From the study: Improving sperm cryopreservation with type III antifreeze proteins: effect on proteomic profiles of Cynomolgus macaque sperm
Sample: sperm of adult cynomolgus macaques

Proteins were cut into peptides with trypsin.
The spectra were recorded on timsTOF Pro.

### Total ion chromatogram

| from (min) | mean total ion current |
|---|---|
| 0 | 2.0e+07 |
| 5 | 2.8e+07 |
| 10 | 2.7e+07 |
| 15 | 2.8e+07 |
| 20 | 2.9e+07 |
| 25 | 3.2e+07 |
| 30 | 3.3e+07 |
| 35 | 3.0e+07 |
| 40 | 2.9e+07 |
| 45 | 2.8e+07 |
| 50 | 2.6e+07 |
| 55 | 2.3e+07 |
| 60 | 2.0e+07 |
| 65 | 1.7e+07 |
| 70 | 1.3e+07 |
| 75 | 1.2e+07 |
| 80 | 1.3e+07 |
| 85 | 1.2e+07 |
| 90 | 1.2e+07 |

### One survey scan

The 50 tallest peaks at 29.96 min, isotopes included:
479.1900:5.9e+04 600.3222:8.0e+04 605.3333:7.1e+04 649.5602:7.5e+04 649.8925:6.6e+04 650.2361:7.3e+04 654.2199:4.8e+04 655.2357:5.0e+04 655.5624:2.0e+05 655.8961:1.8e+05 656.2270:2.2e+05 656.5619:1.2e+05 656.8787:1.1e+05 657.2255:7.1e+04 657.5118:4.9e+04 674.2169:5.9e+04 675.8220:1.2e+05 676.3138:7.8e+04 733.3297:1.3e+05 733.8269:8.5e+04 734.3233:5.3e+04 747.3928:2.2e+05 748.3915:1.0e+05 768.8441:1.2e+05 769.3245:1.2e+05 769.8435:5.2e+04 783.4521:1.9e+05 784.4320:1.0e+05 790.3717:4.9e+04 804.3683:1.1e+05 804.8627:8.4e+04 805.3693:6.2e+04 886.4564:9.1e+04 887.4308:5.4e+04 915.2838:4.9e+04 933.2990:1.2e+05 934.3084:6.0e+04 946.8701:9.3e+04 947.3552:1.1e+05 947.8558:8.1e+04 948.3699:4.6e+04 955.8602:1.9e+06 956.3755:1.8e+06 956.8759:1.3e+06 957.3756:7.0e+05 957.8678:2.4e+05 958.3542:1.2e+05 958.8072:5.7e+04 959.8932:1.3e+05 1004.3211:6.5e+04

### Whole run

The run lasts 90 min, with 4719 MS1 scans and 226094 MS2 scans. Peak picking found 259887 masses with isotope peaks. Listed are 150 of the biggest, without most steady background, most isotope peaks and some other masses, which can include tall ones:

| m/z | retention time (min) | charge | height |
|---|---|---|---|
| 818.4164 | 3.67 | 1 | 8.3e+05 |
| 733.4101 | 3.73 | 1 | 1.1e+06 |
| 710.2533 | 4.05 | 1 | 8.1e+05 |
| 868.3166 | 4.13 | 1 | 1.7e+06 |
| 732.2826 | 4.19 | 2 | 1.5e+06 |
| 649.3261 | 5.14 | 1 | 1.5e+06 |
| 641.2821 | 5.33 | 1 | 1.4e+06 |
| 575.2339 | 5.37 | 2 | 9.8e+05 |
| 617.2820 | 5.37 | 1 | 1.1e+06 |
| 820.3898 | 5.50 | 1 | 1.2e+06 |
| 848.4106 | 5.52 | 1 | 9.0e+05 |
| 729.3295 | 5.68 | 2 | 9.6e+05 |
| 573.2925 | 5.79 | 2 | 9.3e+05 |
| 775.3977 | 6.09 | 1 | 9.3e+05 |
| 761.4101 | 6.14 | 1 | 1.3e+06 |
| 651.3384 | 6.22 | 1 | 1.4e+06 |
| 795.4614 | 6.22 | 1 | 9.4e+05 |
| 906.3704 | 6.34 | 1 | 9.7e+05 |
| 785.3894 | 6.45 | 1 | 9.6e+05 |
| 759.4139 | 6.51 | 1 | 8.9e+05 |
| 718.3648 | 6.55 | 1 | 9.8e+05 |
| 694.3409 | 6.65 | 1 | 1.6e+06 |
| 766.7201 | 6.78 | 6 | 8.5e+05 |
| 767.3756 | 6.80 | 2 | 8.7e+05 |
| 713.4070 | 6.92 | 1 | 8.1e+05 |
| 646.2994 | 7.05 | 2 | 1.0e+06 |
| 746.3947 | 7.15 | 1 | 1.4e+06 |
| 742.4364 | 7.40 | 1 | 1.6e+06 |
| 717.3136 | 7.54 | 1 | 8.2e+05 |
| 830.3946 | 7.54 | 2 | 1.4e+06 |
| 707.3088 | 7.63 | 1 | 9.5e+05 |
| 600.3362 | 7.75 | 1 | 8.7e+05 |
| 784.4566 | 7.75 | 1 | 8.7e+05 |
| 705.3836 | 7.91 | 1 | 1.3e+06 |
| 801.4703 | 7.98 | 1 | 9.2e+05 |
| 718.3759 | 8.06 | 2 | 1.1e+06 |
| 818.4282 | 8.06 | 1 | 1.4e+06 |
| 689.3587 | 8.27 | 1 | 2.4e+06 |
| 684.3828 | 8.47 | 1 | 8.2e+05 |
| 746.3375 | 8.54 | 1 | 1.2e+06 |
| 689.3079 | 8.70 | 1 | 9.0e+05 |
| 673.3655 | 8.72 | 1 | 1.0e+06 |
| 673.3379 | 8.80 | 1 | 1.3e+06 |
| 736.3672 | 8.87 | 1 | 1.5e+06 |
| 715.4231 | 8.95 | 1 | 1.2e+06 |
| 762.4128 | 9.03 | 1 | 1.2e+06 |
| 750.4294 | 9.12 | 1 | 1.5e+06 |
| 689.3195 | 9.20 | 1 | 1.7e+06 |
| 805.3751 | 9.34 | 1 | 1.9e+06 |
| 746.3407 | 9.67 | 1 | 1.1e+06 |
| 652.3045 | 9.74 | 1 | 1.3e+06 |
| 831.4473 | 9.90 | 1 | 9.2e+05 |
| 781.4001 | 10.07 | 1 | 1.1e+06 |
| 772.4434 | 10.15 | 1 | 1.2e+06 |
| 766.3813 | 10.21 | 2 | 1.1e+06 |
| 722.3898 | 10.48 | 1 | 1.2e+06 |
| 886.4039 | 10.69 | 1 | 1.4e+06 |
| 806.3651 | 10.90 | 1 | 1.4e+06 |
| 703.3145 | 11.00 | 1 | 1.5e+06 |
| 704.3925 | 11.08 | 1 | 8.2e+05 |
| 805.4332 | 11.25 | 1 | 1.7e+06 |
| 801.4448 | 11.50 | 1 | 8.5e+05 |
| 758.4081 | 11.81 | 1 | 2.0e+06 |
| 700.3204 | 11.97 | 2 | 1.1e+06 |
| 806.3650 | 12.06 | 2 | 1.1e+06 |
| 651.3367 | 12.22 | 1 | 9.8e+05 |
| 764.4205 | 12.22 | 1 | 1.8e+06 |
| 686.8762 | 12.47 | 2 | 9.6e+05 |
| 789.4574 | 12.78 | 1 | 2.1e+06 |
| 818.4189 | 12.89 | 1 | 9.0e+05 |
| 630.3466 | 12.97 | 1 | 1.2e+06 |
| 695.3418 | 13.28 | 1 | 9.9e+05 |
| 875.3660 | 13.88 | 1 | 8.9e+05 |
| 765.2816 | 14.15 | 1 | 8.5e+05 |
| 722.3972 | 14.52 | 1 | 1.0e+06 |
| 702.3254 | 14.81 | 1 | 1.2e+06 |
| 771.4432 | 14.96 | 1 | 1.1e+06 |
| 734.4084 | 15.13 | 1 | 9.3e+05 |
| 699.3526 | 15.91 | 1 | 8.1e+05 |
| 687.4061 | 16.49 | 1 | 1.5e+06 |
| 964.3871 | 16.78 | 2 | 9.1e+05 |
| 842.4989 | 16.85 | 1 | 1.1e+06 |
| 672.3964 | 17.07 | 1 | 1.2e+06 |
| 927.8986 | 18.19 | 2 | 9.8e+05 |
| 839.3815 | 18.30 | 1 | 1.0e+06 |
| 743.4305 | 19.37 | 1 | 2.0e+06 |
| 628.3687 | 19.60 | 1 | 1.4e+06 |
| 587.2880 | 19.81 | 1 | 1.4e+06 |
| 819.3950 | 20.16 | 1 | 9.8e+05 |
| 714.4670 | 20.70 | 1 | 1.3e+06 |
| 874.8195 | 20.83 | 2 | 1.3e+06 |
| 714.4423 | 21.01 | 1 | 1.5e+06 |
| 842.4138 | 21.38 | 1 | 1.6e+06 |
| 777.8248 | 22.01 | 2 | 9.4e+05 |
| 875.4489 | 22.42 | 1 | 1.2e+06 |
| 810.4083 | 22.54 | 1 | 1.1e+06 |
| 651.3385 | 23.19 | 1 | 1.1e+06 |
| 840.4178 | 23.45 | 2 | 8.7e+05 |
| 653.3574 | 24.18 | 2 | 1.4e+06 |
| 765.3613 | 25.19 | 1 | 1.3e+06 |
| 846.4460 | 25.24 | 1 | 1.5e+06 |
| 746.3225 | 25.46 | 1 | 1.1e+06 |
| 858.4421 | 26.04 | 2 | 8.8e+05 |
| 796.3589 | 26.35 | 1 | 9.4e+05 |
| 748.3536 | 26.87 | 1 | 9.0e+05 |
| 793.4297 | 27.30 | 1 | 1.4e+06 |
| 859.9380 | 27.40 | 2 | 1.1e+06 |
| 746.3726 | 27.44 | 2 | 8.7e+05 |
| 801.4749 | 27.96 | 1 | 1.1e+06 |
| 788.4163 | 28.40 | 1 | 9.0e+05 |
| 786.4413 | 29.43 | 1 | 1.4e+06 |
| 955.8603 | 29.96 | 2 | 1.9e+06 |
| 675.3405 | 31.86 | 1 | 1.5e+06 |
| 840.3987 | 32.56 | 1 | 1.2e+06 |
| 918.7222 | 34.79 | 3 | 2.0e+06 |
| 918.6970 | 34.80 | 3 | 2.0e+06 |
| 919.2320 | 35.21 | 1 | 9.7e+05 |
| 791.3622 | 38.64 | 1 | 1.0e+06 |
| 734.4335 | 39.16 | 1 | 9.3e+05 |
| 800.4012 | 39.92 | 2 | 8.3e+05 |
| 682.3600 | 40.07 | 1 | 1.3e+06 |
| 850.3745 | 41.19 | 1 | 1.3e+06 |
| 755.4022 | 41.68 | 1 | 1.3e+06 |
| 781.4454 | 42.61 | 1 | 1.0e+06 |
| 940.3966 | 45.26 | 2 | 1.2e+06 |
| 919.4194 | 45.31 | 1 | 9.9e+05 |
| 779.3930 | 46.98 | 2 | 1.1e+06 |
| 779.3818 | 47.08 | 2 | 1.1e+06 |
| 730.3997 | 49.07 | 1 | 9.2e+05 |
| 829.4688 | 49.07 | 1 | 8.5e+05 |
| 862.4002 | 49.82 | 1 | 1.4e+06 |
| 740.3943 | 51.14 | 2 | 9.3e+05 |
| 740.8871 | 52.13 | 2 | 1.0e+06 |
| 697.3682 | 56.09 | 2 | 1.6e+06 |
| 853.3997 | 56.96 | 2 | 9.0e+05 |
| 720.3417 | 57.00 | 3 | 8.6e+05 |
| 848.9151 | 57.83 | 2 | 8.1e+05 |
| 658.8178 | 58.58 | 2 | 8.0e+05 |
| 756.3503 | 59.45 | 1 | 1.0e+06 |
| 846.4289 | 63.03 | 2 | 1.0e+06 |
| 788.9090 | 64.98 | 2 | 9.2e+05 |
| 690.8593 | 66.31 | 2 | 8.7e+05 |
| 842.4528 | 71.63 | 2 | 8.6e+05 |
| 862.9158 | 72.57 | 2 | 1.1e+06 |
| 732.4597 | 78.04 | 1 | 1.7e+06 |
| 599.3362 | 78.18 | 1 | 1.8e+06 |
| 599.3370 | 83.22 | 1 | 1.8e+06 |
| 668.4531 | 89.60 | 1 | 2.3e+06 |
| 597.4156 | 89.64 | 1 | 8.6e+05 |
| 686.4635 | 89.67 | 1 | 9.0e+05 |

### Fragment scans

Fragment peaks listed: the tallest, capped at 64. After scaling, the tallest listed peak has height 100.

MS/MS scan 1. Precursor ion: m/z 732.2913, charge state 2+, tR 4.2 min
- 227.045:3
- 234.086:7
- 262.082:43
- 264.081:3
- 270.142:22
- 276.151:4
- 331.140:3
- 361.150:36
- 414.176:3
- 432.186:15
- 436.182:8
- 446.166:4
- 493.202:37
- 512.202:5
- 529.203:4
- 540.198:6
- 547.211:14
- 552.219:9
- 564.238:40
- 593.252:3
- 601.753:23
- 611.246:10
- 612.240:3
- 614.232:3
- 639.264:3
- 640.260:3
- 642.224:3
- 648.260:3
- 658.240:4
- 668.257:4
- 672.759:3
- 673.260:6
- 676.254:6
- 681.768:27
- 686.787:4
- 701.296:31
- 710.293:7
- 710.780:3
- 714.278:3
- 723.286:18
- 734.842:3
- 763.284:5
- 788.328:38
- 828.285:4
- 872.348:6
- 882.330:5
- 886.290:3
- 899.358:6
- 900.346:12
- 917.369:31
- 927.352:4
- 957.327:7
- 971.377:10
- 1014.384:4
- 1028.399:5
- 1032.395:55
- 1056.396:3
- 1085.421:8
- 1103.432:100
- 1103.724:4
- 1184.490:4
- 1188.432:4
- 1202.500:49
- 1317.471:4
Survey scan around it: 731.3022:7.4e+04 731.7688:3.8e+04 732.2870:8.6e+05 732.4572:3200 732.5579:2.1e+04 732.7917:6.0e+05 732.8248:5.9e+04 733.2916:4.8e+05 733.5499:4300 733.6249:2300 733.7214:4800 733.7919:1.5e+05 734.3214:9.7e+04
Candidate peptides:
1) TC[+57.0215]VADESHAGC[+57.0215]EK (0.99)
Fragment annotation: 234.086 (a2) | 262.082 (b2) | 276.151 (y2) | 331.140 (int. C[+57.0215]VA) | 361.150 (b3) | 414.176 (b4-H2O) | 432.186 (b4) | 436.182 (y3) | 446.166 (int. C[+57.0215]VAD) | 493.202 (y4) | 529.203 (b5-H2O) | 547.211 (b5) | 552.219 (y10^2) | 564.238 (y5) | 601.753 (y11^2) | 648.260 (a6) | 658.240 (b6-H2O) | 672.759 (y12-H2O^2) | 673.260 (y12-NH3^2) | 676.254 (b6) | 681.768 (y12^2) | 701.296 (y6) | 723.286 (parent-H2O^2) | 763.284 (b7) | 788.328 (y7) | 872.348 (a8) | 882.330 (b8-H2O) | 899.358 (y8-H2O) | 900.346 (b8) | 917.369 (y8) | 971.377 (b9) | 1014.384 (y9-H2O) | 1028.399 (b10) | 1032.395 (y9) | 1085.421 (y10-H2O) | 1103.432 (y10) | 1184.490 (y11-H2O) | 1188.432 (b11) | 1202.500 (y11) | 1317.471 (b12)

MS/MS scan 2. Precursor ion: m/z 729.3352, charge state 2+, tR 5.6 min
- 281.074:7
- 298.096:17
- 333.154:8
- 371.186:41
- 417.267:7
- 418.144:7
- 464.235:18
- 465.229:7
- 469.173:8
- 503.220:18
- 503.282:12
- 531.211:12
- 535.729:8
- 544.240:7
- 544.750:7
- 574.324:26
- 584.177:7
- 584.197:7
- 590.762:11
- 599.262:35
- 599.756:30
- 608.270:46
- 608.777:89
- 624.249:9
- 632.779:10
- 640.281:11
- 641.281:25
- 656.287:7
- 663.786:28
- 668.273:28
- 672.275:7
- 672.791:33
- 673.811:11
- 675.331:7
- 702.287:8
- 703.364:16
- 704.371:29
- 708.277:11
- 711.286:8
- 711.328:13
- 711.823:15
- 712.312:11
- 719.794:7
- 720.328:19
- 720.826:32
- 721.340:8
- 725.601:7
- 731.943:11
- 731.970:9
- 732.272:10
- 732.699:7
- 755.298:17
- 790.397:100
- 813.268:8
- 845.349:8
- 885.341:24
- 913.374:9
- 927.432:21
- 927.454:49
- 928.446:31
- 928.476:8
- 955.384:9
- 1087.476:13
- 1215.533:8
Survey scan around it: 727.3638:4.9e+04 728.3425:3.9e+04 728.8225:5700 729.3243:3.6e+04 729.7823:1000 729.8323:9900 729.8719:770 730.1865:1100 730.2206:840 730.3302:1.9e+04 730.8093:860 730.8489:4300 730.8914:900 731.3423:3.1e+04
Candidate peptides:
1) LEQC[+57.0215]HSEASLQR (0.99)
Fragment annotation: 298.096 (int. C[+57.0215]H) | 371.186 (b3) | 464.235 (y8^2) | 503.220 (a4) | 503.282 (y4) | 531.211 (b4) | 535.729 (y9-NH3^2) | 544.240 (y9^2) | 574.324 (y5) | 599.262 (y10-H2O^2) | 599.756 (y10-NH3^2) | 608.270 (y10^2) | 640.281 (a5) | 663.786 (y11-H2O^2) | 668.273 (b5) | 672.791 (y11^2) | 703.364 (y6) | 720.328 (parent-H2O^2) | 720.826 (parent-NH3^2) | 755.298 (b6) | 790.397 (y7) | 927.454 (y8) | 955.384 (b8) | 1087.476 (y9) | 1215.533 (y10)

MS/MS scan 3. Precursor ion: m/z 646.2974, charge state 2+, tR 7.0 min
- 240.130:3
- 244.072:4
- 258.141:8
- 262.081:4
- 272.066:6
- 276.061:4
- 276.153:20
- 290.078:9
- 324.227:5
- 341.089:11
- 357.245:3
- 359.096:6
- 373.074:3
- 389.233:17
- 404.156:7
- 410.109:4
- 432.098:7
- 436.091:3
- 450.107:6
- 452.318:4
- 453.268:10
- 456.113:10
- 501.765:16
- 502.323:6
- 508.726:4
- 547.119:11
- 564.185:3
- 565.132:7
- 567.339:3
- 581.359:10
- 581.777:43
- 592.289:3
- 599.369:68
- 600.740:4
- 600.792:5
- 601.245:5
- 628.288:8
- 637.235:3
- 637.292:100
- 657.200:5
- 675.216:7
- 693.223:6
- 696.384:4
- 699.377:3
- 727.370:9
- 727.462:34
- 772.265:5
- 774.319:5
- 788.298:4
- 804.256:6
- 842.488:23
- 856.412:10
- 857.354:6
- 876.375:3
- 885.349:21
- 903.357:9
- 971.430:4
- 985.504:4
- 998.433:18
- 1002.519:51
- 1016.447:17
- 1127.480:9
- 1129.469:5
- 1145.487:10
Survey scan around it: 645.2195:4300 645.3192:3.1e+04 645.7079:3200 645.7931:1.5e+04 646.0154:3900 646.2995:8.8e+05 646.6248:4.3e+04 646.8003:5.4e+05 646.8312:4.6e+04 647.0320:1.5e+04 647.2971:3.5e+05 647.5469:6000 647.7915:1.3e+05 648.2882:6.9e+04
Candidate peptides:
1) EC[+57.0215]C[+57.0215]DKPLLEK (0.99)
Fragment annotation: 258.141 (y2-H2O) | 262.081 (a2) | 272.066 (b2-H2O) | 276.061 (int. C[+57.0215]D) | 276.153 (y2) | 290.078 (b2) | 324.227 (int. PLL) | 389.233 (y3) | 404.156 (int. C[+57.0215]DK) | 432.098 (b3-H2O) | 436.091 (int. C[+57.0215]C[+57.0215]D) | 450.107 (b3) | 452.318 (int. KPLL) | 453.268 (int. PLLE) | 501.765 (y8^2) | 502.323 (y4) | 508.726 (b8^2) | 547.119 (b4-H2O) | 564.185 (int. C[+57.0215]C[+57.0215]DK) | 565.132 (b4) | 581.359 (y5-H2O) | 581.777 (y9^2) | 599.369 (y5) | 637.292 (parent-H2O^2) | 675.216 (b5-H2O) | 693.223 (b5) | 727.462 (y6) | 772.265 (b6-H2O) | 842.488 (y7) | 885.349 (b7-H2O) | 903.357 (b7) | 985.504 (y8-NH3) | 998.433 (b8-H2O) | 1002.519 (y8) | 1016.447 (b8) | 1127.480 (b9-H2O) | 1145.487 (b9)

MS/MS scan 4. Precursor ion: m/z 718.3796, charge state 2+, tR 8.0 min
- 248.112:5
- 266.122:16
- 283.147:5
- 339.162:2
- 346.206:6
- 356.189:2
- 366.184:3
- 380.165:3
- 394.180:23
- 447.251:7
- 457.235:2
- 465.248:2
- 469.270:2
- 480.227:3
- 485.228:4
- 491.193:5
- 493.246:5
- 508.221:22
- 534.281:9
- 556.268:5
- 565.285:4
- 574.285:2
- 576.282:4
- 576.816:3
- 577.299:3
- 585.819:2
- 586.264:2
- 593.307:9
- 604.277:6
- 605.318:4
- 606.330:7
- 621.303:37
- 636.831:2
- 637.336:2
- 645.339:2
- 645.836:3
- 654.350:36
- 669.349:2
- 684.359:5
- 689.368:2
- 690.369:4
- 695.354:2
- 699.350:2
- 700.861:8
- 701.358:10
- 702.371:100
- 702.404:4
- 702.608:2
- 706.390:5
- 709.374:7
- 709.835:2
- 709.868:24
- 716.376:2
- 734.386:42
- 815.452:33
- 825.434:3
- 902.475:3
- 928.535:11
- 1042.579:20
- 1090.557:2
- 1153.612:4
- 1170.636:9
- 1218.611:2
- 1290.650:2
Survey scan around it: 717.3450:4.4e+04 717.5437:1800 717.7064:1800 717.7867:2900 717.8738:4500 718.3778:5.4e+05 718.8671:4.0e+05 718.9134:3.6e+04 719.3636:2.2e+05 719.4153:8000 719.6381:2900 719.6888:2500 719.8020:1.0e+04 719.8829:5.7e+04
Candidate peptides:
1) GAHQNIIPASTGAAK (0.99)
Fragment annotation: 248.112 (b3-H2O) | 266.122 (b3) | 346.206 (y4) | 356.189 (int. QNI) | 366.184 (a4) | 380.165 (int. HQN) | 394.180 (b4) | 447.251 (y5) | 469.270 (int. QNII) | 480.227 (a5) | 485.228 (int. PASTGA) | 491.193 (b5-NH3) | 493.246 (int. HQNI) | 508.221 (b5) | 534.281 (y6) | 565.285 (b12-H2O^2) | 574.285 (b12^2) | 576.816 (y12-H2O^2) | 585.819 (y12^2) | 593.307 (a6) | 604.277 (b6-NH3) | 605.318 (y7) | 621.303 (b6) | 645.836 (y13-NH3^2) | 654.350 (y13^2) | 684.359 (y8-H2O) | 702.371 (y8) | 706.390 (a7) | 709.374 (parent-H2O^2) | 709.868 (parent-NH3^2) | 716.376 (b7-H2O) | 734.386 (b7) | 815.452 (y9) | 902.475 (b9) | 928.535 (y10) | 1042.579 (y11) | 1090.557 (b11) | 1153.612 (y12-NH3) | 1170.636 (y12) | 1218.611 (b13)

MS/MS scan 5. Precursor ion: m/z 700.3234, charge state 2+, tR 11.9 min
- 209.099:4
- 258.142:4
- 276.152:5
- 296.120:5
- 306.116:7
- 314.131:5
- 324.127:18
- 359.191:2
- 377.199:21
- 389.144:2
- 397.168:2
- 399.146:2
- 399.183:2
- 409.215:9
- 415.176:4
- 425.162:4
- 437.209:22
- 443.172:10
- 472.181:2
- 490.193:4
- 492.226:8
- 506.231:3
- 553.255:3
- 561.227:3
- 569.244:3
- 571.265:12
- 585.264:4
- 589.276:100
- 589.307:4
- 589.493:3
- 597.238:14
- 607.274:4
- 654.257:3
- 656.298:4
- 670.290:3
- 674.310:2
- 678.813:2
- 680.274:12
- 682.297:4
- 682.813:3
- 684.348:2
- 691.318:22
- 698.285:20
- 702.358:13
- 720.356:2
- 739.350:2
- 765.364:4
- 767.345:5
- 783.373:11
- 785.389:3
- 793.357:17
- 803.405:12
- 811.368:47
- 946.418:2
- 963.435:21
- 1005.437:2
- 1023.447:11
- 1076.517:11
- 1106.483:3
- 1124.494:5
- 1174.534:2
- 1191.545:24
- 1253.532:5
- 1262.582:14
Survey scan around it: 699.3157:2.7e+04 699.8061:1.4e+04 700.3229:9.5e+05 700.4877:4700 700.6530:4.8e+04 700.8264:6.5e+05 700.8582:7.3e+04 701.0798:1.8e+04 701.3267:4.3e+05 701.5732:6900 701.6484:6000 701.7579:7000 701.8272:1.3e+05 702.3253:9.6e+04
Candidate peptides:
1) HADIC[+57.0215]TLPDTEK (0.99)
Fragment annotation: 209.099 (b2) | 258.142 (y2-H2O) | 276.152 (y2) | 296.120 (int. PDT-H2O) | 306.116 (b3-H2O) | 314.131 (int. PDT) | 324.127 (b3) | 359.191 (y3-H2O) | 377.199 (y3) | 389.144 (int. DIC[+57.0215]) | 409.215 (a4) | 437.209 (b4) | 443.172 (int. PDTE) | 490.193 (int. DIC[+57.0215]T) | 492.226 (y4) | 569.244 (a5) | 571.265 (y5-H2O) | 589.276 (y5) | 597.238 (b5) | 670.290 (a6) | 680.274 (b6-H2O) | 684.348 (y6-H2O) | 691.318 (parent-H2O^2) | 698.285 (b6) | 702.358 (y6) | 783.373 (a7) | 785.389 (y7-H2O) | 793.357 (b7-H2O) | 803.405 (y7) | 811.368 (b7) | 963.435 (y8) | 1005.437 (b9-H2O) | 1023.447 (b9) | 1076.517 (y9) | 1106.483 (b10-H2O) | 1124.494 (b10) | 1191.545 (y10) | 1253.532 (b11) | 1262.582 (y11)

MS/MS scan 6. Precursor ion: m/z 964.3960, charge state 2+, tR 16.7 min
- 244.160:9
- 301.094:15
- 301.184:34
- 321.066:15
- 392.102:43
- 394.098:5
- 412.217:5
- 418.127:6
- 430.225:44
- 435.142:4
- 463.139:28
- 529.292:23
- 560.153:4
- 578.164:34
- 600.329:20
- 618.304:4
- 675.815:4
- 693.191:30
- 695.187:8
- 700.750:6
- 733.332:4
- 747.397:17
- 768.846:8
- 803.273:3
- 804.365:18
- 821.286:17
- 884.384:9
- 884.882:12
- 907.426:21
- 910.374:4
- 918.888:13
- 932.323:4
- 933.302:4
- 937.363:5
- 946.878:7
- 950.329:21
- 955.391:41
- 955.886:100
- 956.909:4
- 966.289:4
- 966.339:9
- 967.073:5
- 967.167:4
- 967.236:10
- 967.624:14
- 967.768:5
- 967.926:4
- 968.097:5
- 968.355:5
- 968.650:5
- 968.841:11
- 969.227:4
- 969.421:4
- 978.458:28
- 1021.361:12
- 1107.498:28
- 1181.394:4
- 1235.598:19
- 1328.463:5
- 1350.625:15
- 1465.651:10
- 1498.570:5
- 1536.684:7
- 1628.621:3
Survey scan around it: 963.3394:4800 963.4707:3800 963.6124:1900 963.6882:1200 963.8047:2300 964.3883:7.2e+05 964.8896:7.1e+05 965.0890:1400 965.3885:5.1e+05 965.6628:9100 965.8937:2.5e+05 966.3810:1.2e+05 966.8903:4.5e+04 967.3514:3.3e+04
Candidate peptides:
1) C[+57.0215]C[+57.0215]AADDKEAC[+57.0215]FAVEGPK (0.99)
Fragment annotation: 244.160 (y2) | 301.184 (y3) | 321.066 (b2) | 392.102 (b3) | 412.217 (y4-H2O) | 430.225 (y4) | 435.142 (a4) | 463.139 (b4) | 529.292 (y5) | 560.153 (b5-H2O) | 578.164 (b5) | 600.329 (y6) | 618.304 (y11^2) | 675.815 (y12^2) | 693.191 (b6) | 733.332 (y13^2) | 747.397 (y7) | 768.846 (y14^2) | 803.273 (b7-H2O) | 804.365 (y15^2) | 821.286 (b7) | 884.384 (y16^2) | 884.882 (y16^2 M+1) | 907.426 (y8) | 932.323 (b8-H2O) | 933.302 (b8-NH3) | 950.329 (b8) | 955.391 (parent-H2O^2) | 955.886 (parent-NH3^2) | 978.458 (y9) | 1021.361 (b9) | 1107.498 (y10) | 1181.394 (b10) | 1235.598 (y11) | 1328.463 (b11) | 1350.625 (y12) | 1465.651 (y13) | 1498.570 (b13) | 1536.684 (y14)

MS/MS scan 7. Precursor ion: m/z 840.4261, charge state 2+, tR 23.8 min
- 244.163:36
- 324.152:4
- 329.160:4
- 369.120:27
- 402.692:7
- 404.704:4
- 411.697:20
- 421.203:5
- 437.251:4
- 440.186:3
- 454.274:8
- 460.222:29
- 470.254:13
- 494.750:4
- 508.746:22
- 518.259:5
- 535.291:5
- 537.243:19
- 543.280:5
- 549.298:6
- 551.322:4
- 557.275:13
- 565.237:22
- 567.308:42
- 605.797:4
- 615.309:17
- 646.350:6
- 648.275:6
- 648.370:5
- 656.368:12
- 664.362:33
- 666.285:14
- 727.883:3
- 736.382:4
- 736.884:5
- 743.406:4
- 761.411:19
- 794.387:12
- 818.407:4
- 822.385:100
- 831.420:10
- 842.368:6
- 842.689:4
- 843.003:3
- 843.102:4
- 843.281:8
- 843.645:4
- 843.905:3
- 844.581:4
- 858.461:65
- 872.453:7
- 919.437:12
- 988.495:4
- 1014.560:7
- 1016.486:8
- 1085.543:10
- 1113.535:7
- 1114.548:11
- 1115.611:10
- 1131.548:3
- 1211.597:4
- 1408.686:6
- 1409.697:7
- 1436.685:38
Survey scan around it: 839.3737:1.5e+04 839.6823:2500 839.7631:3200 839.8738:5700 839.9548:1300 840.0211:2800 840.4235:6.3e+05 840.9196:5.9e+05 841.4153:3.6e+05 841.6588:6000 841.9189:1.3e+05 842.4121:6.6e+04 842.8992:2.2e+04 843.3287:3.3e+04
Candidate peptides:
1) [-17.0265]-QPC[+57.0215]PVTRPPPPPEPK (0.99)
Fragment annotation: 244.163 (y2) | 324.152 (int. PPE) | 369.120 (b3) | 402.692 (b7-H2O^2) | 411.697 (b7^2) | 421.203 (int. PPPE) | 454.274 (int. PVTR) | 460.222 (b8^2) | 470.254 (y4) | 508.746 (b9^2) | 518.259 (int. PPPPE) | 537.243 (a5) | 549.298 (y5-H2O) | 551.322 (int. PVTRP) | 557.275 (b10^2) | 565.237 (b5) | 567.308 (y5) | 605.797 (b11^2) | 615.309 (int. PPPPPE) | 646.350 (y6-H2O) | 648.275 (b6-H2O) | 656.368 (y12^2) | 664.362 (y6) | 666.285 (b6) | 736.382 (y13^2) | 736.884 (y13^2 M+1) | 743.406 (y7-H2O) | 761.411 (y7) | 794.387 (a7) | 822.385 (b7) | 831.420 (parent-H2O^2) | 858.461 (y8) | 919.437 (b8) | 988.495 (a9) | 1014.560 (y9) | 1016.486 (b9) | 1085.543 (a10) | 1113.535 (b10) | 1115.611 (y10) | 1408.686 (a13) | 1409.697 (a13 M+1) | 1436.685 (b13)

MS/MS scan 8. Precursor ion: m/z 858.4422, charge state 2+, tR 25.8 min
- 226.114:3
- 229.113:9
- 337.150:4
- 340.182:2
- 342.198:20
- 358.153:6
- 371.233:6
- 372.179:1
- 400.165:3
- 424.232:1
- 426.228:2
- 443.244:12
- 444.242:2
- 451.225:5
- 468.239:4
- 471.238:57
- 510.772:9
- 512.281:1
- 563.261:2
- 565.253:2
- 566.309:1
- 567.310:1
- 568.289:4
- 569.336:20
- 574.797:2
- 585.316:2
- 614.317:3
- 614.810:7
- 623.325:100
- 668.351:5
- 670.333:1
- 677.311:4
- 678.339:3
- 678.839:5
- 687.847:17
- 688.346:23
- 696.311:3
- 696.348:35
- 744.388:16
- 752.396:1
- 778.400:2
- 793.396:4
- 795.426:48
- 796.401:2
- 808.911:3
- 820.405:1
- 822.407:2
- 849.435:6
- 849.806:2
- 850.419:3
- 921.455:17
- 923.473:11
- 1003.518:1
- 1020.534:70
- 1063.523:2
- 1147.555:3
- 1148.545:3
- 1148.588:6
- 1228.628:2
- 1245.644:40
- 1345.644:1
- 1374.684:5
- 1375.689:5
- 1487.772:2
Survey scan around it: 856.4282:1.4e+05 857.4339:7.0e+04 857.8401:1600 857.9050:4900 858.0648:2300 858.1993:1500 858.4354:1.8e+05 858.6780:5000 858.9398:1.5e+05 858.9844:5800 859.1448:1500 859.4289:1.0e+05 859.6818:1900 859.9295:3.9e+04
Candidate peptides:
1) VEIEPQPQPEPTPVR (0.99)
Fragment annotation: 226.114 (int. PQ) | 229.113 (b2) | 340.182 (int. IEP) | 342.198 (b3) | 371.233 (y3) | 443.244 (a4) | 451.225 (int. PQPQ) | 468.239 (int. IEPQ) | 471.238 (b4) | 510.772 (y9^2) | 568.289 (b5) | 569.336 (y5) | 574.797 (y10^2) | 614.317 (y11-H2O^2) | 614.810 (y11-NH3^2) | 623.325 (y11^2) | 668.351 (a6) | 678.339 (b6-H2O) | 678.839 (y12-H2O^2) | 687.847 (y12^2) | 688.346 (y12^2 M+1) | 696.348 (b6) | 744.388 (y13^2) | 778.400 (y7-NH3) | 793.396 (b7) | 795.426 (y7) | 808.911 (y14^2) | 849.435 (parent-H2O^2) | 921.455 (b8) | 923.473 (y8) | 1003.518 (y9-NH3) | 1020.534 (y9) | 1147.555 (b10) | 1148.588 (y10) | 1228.628 (y11-NH3) | 1245.644 (y11) | 1345.644 (b12) | 1374.684 (y12) | 1375.689 (y12 M+1) | 1487.772 (y13)

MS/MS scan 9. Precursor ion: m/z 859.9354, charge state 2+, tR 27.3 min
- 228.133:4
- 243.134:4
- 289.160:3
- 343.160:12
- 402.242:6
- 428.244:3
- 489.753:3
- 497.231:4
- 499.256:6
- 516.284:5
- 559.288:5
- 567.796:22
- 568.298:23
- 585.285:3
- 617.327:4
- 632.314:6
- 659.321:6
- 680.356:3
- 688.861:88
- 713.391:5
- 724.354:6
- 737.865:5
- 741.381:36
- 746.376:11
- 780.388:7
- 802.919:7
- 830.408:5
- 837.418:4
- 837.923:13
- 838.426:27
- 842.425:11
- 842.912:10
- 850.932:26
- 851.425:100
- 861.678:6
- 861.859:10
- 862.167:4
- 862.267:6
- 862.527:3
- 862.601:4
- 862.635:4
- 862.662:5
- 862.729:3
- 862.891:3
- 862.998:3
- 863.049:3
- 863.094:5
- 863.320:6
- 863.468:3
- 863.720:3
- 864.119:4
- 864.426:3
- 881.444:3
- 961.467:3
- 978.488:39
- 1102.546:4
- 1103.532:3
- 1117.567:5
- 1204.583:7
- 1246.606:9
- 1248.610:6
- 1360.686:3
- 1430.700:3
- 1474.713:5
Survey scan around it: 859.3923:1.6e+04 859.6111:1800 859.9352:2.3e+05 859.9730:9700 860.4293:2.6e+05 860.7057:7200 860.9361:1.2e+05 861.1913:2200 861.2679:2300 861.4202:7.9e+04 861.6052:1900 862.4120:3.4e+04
Candidate peptides:
1) NLDIERPTYTNLNR (0.99)
Fragment annotation: 228.133 (b2) | 243.134 (int. IE) | 289.160 (y2) | 343.160 (b3) | 402.242 (y3) | 489.753 (y8^2) | 499.256 (y4-NH3) | 516.284 (y4) | 559.288 (y9-NH3^2) | 567.796 (y9^2) | 568.298 (y9^2 M+1) | 585.285 (b5) | 617.327 (y5) | 632.314 (y10^2) | 659.321 (b11^2) | 680.356 (y11-NH3^2) | 688.861 (y11^2) | 713.391 (a6) | 724.354 (b6-NH3) | 737.865 (y12-NH3^2) | 741.381 (b6) | 746.376 (y12^2) | 780.388 (y6) | 802.919 (y13^2) | 838.426 (b7) | 850.932 (parent-H2O^2) | 851.425 (parent-NH3^2) | 864.426 (y7-NH3) | 881.444 (y7) | 961.467 (y8-NH3) | 978.488 (y8) | 1102.546 (b9) | 1117.567 (y9-NH3) | 1246.606 (y10-NH3) | 1430.700 (b12) | 1474.713 (y12-NH3)

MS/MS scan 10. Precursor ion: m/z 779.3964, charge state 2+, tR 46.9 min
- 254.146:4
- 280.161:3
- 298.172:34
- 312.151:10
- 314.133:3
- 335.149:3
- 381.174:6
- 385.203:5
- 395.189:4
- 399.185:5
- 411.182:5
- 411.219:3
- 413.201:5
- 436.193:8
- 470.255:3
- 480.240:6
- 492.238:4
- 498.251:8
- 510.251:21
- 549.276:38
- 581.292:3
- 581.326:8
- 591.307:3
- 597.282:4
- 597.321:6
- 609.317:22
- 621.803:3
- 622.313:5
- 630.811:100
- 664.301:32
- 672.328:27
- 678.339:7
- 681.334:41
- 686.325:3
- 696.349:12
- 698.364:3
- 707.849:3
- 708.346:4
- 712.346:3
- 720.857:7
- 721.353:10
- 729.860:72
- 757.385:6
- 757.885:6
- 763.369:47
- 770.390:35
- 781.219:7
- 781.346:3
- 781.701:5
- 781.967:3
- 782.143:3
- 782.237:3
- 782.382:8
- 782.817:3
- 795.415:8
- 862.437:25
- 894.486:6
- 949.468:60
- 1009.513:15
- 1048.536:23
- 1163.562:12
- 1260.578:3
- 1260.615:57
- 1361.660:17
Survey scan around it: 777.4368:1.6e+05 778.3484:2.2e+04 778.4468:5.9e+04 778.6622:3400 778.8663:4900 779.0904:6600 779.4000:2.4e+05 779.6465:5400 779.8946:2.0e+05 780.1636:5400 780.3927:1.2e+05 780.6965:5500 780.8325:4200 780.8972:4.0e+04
Candidate peptides:
1) VPTPDVSVVDLTC[+57.0215]R (0.99)
Fragment annotation: 280.161 (b3-H2O) | 298.172 (b3) | 312.151 (int. PDV) | 314.133 (int. TPD) | 335.149 (y2) | 399.185 (int. PDVS) | 411.182 (int. PTPD) | 413.201 (int. TPDV) | 436.193 (y3) | 492.238 (b5-H2O) | 498.251 (int. PDVSV) | 510.251 (b5) | 549.276 (y4) | 581.326 (a6) | 591.307 (b6-H2O) | 597.282 (int. PTPDVS) | 597.321 (int. PDVSVV) | 609.317 (b6) | 621.803 (y11-H2O^2) | 630.811 (y11^2) | 664.301 (y5) | 672.328 (y12-H2O^2) | 678.339 (b7-H2O) | 681.334 (y12^2) | 696.349 (b7) | 720.857 (y13-H2O^2) | 721.353 (y13-NH3^2) | 729.860 (y13^2) | 763.369 (y6) | 770.390 (parent-H2O^2) | 795.415 (b8) | 862.437 (y7) | 894.486 (b9) | 949.468 (y8) | 1009.513 (b10) | 1048.536 (y9) | 1163.562 (y10) | 1260.615 (y11) | 1361.660 (y12)

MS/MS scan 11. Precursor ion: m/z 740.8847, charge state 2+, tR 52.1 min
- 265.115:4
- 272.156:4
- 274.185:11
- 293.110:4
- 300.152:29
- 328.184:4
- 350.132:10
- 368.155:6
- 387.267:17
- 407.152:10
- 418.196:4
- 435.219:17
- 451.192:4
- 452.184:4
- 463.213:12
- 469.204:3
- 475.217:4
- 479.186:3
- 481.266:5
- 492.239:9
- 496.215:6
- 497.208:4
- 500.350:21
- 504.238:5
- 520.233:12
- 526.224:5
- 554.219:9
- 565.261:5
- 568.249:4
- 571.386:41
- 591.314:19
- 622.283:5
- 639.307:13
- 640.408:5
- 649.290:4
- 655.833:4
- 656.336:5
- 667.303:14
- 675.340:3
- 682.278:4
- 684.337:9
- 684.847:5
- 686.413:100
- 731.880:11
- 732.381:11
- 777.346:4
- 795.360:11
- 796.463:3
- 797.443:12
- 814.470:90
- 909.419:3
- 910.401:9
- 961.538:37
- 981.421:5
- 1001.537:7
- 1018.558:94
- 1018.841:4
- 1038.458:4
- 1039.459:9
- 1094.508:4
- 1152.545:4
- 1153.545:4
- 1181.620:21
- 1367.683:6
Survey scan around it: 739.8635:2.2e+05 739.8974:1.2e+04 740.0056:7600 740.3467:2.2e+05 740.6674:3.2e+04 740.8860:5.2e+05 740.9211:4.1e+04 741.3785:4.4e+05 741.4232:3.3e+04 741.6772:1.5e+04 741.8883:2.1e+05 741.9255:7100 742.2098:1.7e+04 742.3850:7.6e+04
Candidate peptides:
1) LGEYGFQN[+0.9840]ALIVR (0.99)
Fragment annotation: 265.115 (int. EY-CO) | 272.156 (a3) | 274.185 (y2) | 293.110 (int. EY) | 300.152 (b3) | 350.132 (int. GEY) | 368.155 (int. YGF) | 387.267 (y3) | 407.152 (int. GEYG) | 435.219 (a4) | 463.213 (b4) | 492.239 (a5) | 496.215 (int. YGFQ) | 500.350 (y4) | 520.233 (b5) | 571.386 (y5) | 591.314 (y10^2) | 639.307 (a6) | 649.290 (b6-H2O) | 655.833 (y11^2) | 656.336 (y11^2 M+1) | 667.303 (b6) | 675.340 (y12-H2O^2) | 686.413 (y6) | 731.880 (parent-H2O^2) | 732.381 (parent-H2O^2 M+1) | 777.346 (b7-H2O) | 795.360 (b7) | 797.443 (y7-NH3) | 814.470 (y7) | 961.538 (y8) | 981.421 (b9) | 1001.537 (y9-NH3) | 1018.558 (y9) | 1094.508 (b10) | 1181.620 (y10) | 1367.683 (y12)

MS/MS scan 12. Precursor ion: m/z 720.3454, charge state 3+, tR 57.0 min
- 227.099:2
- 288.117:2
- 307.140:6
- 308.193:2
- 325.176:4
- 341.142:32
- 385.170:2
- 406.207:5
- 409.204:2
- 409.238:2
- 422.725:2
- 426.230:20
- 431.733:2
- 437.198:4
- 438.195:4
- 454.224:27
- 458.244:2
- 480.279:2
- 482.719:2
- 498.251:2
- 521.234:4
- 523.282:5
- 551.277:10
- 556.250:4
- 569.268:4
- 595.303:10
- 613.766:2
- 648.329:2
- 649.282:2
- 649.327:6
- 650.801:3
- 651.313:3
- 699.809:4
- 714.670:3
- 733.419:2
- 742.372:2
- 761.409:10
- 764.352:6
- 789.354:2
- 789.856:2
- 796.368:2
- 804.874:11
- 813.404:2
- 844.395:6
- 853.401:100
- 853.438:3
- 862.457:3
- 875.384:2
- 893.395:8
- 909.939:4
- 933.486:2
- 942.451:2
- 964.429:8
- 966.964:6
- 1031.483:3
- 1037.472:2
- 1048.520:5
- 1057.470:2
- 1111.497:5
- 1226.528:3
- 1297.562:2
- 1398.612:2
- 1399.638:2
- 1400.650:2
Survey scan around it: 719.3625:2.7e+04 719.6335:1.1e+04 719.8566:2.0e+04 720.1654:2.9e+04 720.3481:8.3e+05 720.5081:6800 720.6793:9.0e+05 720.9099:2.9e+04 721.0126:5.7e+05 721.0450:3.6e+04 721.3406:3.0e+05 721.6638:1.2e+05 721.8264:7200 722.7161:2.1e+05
Candidate peptides:
1) PENLPPLTADFAEDKDVC[+57.0215]K (0.99)
Fragment annotation: 227.099 (b2) | 288.117 (int. TAD) | 307.140 (y2) | 308.193 (int. LPP) | 341.142 (b3) | 406.207 (y3) | 409.238 (int. PPLT) | 426.230 (a4) | 437.198 (b4-NH3) | 438.195 (y7-H2O^2) | 454.224 (b4) | 480.279 (int. PPLTA) | 482.719 (y8^2) | 498.251 (int. PLTAD) | 521.234 (y4) | 523.282 (a5) | 551.277 (b5) | 556.250 (y9^2) | 595.303 (int. PPLTAD) | 613.766 (y10^2) | 648.329 (b6) | 649.282 (y11^2) | 649.327 (y5) | 699.809 (y12^2) | 714.670 (parent-NH3^3) | 733.419 (a7) | 761.409 (b7) | 764.352 (y6) | 796.368 (y14-NH3^2) | 804.874 (y14^2) | 844.395 (y15-H2O^2) | 853.401 (y15^2) | 862.457 (b8) | 875.384 (y7-H2O) | 893.395 (y7) | 909.939 (y16^2) | 933.486 (b9) | 964.429 (y8) | 966.964 (y17^2) | 1031.483 (y18^2) | 1048.520 (b10) | 1111.497 (y9) | 1226.528 (y10) | 1297.562 (y11) | 1398.612 (y12)

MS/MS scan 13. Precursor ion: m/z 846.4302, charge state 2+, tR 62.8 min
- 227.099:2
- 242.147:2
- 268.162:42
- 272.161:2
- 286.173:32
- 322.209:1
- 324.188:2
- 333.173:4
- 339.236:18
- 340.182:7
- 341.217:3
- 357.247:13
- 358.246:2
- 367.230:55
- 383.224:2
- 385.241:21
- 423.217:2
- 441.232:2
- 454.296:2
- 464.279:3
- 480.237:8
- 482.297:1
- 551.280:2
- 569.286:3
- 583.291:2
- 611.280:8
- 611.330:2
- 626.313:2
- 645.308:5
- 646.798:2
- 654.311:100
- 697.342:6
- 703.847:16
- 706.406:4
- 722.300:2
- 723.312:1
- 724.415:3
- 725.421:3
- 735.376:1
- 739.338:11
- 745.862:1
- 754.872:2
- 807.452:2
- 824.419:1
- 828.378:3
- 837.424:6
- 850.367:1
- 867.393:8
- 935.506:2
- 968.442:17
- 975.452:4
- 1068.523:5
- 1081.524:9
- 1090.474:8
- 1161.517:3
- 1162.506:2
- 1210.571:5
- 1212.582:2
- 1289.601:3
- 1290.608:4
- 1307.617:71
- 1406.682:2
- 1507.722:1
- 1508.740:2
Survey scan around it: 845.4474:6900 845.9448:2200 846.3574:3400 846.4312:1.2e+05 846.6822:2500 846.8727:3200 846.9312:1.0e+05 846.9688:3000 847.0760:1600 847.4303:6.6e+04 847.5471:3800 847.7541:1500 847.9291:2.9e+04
Candidate peptides:
1) ALTVPELTQQMFDAK (0.99)
Fragment annotation: 227.099 (int. PE) | 268.162 (b3-H2O) | 286.173 (b3) | 333.173 (y3) | 340.182 (int. PEL) | 357.247 (a4) | 367.230 (b4-H2O) | 385.241 (b4) | 441.232 (int. PELT) | 454.296 (a5) | 464.279 (b5-H2O) | 480.237 (y4) | 482.297 (b5) | 569.286 (int. PELTQ) | 611.280 (y5) | 611.330 (b6) | 645.308 (y11-H2O^2) | 654.311 (y11^2) | 697.342 (int. PELTQQ) | 703.847 (y12^2) | 706.406 (b7-H2O) | 724.415 (b7) | 739.338 (y6) | 745.862 (y13-NH3^2) | 807.452 (b8-H2O) | 837.424 (parent-H2O^2) | 850.367 (y7-NH3) | 867.393 (y7) | 935.506 (b9-H2O) | 968.442 (y8) | 1081.524 (y9) | 1210.571 (y10) | 1289.601 (y11-H2O) | 1290.608 (y11-H2O M+1) | 1307.617 (y11) | 1406.682 (y12) | 1507.722 (y13)

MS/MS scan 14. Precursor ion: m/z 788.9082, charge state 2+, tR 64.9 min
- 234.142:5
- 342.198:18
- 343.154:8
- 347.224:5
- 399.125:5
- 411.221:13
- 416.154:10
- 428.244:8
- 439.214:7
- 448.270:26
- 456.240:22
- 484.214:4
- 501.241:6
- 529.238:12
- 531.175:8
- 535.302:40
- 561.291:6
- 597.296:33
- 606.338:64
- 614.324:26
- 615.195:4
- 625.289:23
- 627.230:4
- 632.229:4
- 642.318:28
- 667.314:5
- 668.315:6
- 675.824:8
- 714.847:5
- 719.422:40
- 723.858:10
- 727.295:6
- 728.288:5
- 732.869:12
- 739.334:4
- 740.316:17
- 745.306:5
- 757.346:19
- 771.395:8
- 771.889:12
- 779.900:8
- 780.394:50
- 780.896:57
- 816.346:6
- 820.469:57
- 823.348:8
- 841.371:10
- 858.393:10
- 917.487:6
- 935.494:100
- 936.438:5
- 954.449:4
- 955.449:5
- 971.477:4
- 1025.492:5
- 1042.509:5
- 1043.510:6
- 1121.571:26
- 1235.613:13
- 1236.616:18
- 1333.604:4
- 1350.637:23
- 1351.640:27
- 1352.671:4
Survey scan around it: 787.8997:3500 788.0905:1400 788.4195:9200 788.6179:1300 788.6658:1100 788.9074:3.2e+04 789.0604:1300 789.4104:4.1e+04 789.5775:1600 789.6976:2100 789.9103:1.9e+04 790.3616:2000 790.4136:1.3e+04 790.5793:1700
Candidate peptides:
1) LLDNWDTLASTLSK (0.99)
Fragment annotation: 234.142 (y2) | 342.198 (b3) | 347.224 (y3) | 416.154 (int. DNW) | 428.244 (a4) | 439.214 (b4-NH3) | 448.270 (y4) | 456.240 (b4) | 529.238 (int. LDNW) | 531.175 (int. DNWD) | 535.302 (y5) | 561.291 (y10^2) | 606.338 (y6) | 614.324 (a5) | 625.289 (b5-NH3) | 642.318 (b5) | 667.314 (y12-NH3^2) | 675.824 (y12^2) | 719.422 (y7) | 723.858 (y13-NH3^2) | 739.334 (b6-H2O) | 740.316 (b6-NH3) | 757.346 (b6) | 779.900 (parent-H2O^2) | 780.394 (parent-NH3^2) | 780.896 (parent-NH3^2 M+1) | 820.469 (y8) | 841.371 (b7-NH3) | 858.393 (b7) | 917.487 (y9-H2O) | 935.494 (y9) | 954.449 (b8-NH3) | 955.449 (b8-NH3 M+1) | 971.477 (b8) | 1025.492 (b9-NH3) | 1042.509 (b9) | 1043.510 (b9 M+1) | 1121.571 (y10) | 1235.613 (y11) | 1236.616 (y11 M+1) | 1333.604 (y12-NH3) | 1350.637 (y12) | 1351.640 (y12 M+1)

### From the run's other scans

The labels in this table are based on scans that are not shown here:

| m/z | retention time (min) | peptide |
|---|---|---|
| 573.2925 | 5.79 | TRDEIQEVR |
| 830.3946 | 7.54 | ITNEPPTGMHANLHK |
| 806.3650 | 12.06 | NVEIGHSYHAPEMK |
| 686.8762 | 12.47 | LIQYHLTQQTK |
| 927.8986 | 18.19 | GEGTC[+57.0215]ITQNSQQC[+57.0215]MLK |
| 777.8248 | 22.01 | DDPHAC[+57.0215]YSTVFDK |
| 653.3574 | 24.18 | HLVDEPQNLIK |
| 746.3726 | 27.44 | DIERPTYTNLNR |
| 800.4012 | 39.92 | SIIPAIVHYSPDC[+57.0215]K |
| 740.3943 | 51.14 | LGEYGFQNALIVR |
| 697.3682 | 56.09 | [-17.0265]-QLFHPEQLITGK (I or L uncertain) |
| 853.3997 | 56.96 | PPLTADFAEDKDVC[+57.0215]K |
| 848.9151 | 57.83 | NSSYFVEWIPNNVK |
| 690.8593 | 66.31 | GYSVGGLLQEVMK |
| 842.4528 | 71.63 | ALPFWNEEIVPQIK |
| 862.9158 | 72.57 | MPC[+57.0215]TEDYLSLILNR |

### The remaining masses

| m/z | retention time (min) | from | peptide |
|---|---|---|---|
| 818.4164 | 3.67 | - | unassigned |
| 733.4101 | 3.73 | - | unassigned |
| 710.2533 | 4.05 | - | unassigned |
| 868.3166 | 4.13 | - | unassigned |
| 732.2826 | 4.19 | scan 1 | TC[+57.0215]VADESHAGC[+57.0215]EK |
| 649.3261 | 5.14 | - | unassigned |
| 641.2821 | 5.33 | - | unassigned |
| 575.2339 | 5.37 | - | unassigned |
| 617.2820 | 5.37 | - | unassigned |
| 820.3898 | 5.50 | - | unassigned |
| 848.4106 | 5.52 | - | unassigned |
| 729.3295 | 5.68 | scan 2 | LEQC[+57.0215]HSEASLQR |
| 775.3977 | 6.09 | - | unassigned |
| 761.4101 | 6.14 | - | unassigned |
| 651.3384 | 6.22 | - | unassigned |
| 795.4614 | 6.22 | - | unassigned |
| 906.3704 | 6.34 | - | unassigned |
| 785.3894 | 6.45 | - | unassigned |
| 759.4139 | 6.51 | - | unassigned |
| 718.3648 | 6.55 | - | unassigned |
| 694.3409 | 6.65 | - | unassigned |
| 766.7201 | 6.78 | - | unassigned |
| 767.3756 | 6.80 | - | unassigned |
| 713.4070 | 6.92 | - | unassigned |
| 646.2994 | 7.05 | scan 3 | EC[+57.0215]C[+57.0215]DKPLLEK |
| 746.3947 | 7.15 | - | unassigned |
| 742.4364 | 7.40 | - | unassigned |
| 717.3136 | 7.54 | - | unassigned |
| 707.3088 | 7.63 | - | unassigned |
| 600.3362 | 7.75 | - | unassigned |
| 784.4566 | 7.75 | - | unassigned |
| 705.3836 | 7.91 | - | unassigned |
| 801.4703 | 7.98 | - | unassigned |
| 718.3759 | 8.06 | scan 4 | GAHQNIIPASTGAAK |
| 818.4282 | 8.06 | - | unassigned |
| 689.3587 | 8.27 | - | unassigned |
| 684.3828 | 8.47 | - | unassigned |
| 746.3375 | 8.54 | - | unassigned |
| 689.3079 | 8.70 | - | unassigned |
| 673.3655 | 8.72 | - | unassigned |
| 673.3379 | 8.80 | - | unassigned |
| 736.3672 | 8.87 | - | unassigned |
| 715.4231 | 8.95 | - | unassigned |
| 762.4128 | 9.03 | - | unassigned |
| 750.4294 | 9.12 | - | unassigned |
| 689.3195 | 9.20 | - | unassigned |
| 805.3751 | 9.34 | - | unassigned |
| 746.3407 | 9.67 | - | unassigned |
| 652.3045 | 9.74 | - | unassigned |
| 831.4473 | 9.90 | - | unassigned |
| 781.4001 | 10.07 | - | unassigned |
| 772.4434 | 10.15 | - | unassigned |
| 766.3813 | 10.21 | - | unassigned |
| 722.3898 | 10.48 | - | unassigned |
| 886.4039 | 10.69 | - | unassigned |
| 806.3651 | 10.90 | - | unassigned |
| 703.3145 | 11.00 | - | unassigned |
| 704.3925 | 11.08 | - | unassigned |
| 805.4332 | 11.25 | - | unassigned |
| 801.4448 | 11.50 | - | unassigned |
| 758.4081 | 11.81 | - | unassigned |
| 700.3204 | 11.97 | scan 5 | HADIC[+57.0215]TLPDTEK |
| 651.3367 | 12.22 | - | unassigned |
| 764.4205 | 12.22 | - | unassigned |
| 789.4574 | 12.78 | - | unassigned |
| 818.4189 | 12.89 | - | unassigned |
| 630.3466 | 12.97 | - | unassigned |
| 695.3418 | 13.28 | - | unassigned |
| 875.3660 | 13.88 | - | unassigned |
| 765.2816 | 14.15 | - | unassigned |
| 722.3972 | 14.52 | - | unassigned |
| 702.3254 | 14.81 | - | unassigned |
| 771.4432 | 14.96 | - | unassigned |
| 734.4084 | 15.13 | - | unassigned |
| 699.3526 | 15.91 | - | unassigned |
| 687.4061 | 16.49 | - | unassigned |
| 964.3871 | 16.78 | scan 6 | C[+57.0215]C[+57.0215]AADDKEAC[+57.0215]FAVEGPK |
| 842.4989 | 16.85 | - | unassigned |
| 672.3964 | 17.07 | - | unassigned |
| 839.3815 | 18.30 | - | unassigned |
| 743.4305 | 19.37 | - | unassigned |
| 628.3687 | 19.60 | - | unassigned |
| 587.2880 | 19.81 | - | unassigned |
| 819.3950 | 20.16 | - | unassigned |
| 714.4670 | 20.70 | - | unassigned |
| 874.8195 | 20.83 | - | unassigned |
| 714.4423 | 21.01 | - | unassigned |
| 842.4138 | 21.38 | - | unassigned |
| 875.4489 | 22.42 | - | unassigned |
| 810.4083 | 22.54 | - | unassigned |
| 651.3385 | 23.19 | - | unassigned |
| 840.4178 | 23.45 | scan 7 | [-17.0265]-QPC[+57.0215]PVTRPPPPPEPK |
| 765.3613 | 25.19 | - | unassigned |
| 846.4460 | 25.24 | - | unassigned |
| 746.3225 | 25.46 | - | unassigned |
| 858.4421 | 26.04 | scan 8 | VEIEPQPQPEPTPVR |
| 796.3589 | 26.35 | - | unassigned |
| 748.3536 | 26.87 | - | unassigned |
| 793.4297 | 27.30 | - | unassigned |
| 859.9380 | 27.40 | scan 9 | NLDIERPTYTNLNR |
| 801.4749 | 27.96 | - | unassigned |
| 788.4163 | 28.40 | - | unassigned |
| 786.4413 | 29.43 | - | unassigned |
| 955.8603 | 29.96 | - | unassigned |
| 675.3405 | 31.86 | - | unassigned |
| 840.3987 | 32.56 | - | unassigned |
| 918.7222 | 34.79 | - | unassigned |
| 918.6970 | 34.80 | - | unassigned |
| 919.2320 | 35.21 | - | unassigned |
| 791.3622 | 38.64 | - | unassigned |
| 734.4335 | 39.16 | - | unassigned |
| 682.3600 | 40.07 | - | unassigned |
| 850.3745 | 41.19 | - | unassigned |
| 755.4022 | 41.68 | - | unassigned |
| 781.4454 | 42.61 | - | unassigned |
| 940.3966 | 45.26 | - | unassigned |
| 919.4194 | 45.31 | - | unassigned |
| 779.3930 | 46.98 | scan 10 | VPTPDVSVVDLTC[+57.0215]R |
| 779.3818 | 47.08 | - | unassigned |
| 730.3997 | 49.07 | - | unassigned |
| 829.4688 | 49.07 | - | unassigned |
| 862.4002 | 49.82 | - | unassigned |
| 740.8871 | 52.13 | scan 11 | LGEYGFQN[+0.9840]ALIVR |
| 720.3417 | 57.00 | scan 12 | PENLPPLTADFAEDKDVC[+57.0215]K |
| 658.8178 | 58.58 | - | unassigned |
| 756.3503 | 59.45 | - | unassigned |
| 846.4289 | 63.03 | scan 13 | ALTVPELTQQMFDAK |
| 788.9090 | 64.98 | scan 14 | LLDNWDTLASTLSK |
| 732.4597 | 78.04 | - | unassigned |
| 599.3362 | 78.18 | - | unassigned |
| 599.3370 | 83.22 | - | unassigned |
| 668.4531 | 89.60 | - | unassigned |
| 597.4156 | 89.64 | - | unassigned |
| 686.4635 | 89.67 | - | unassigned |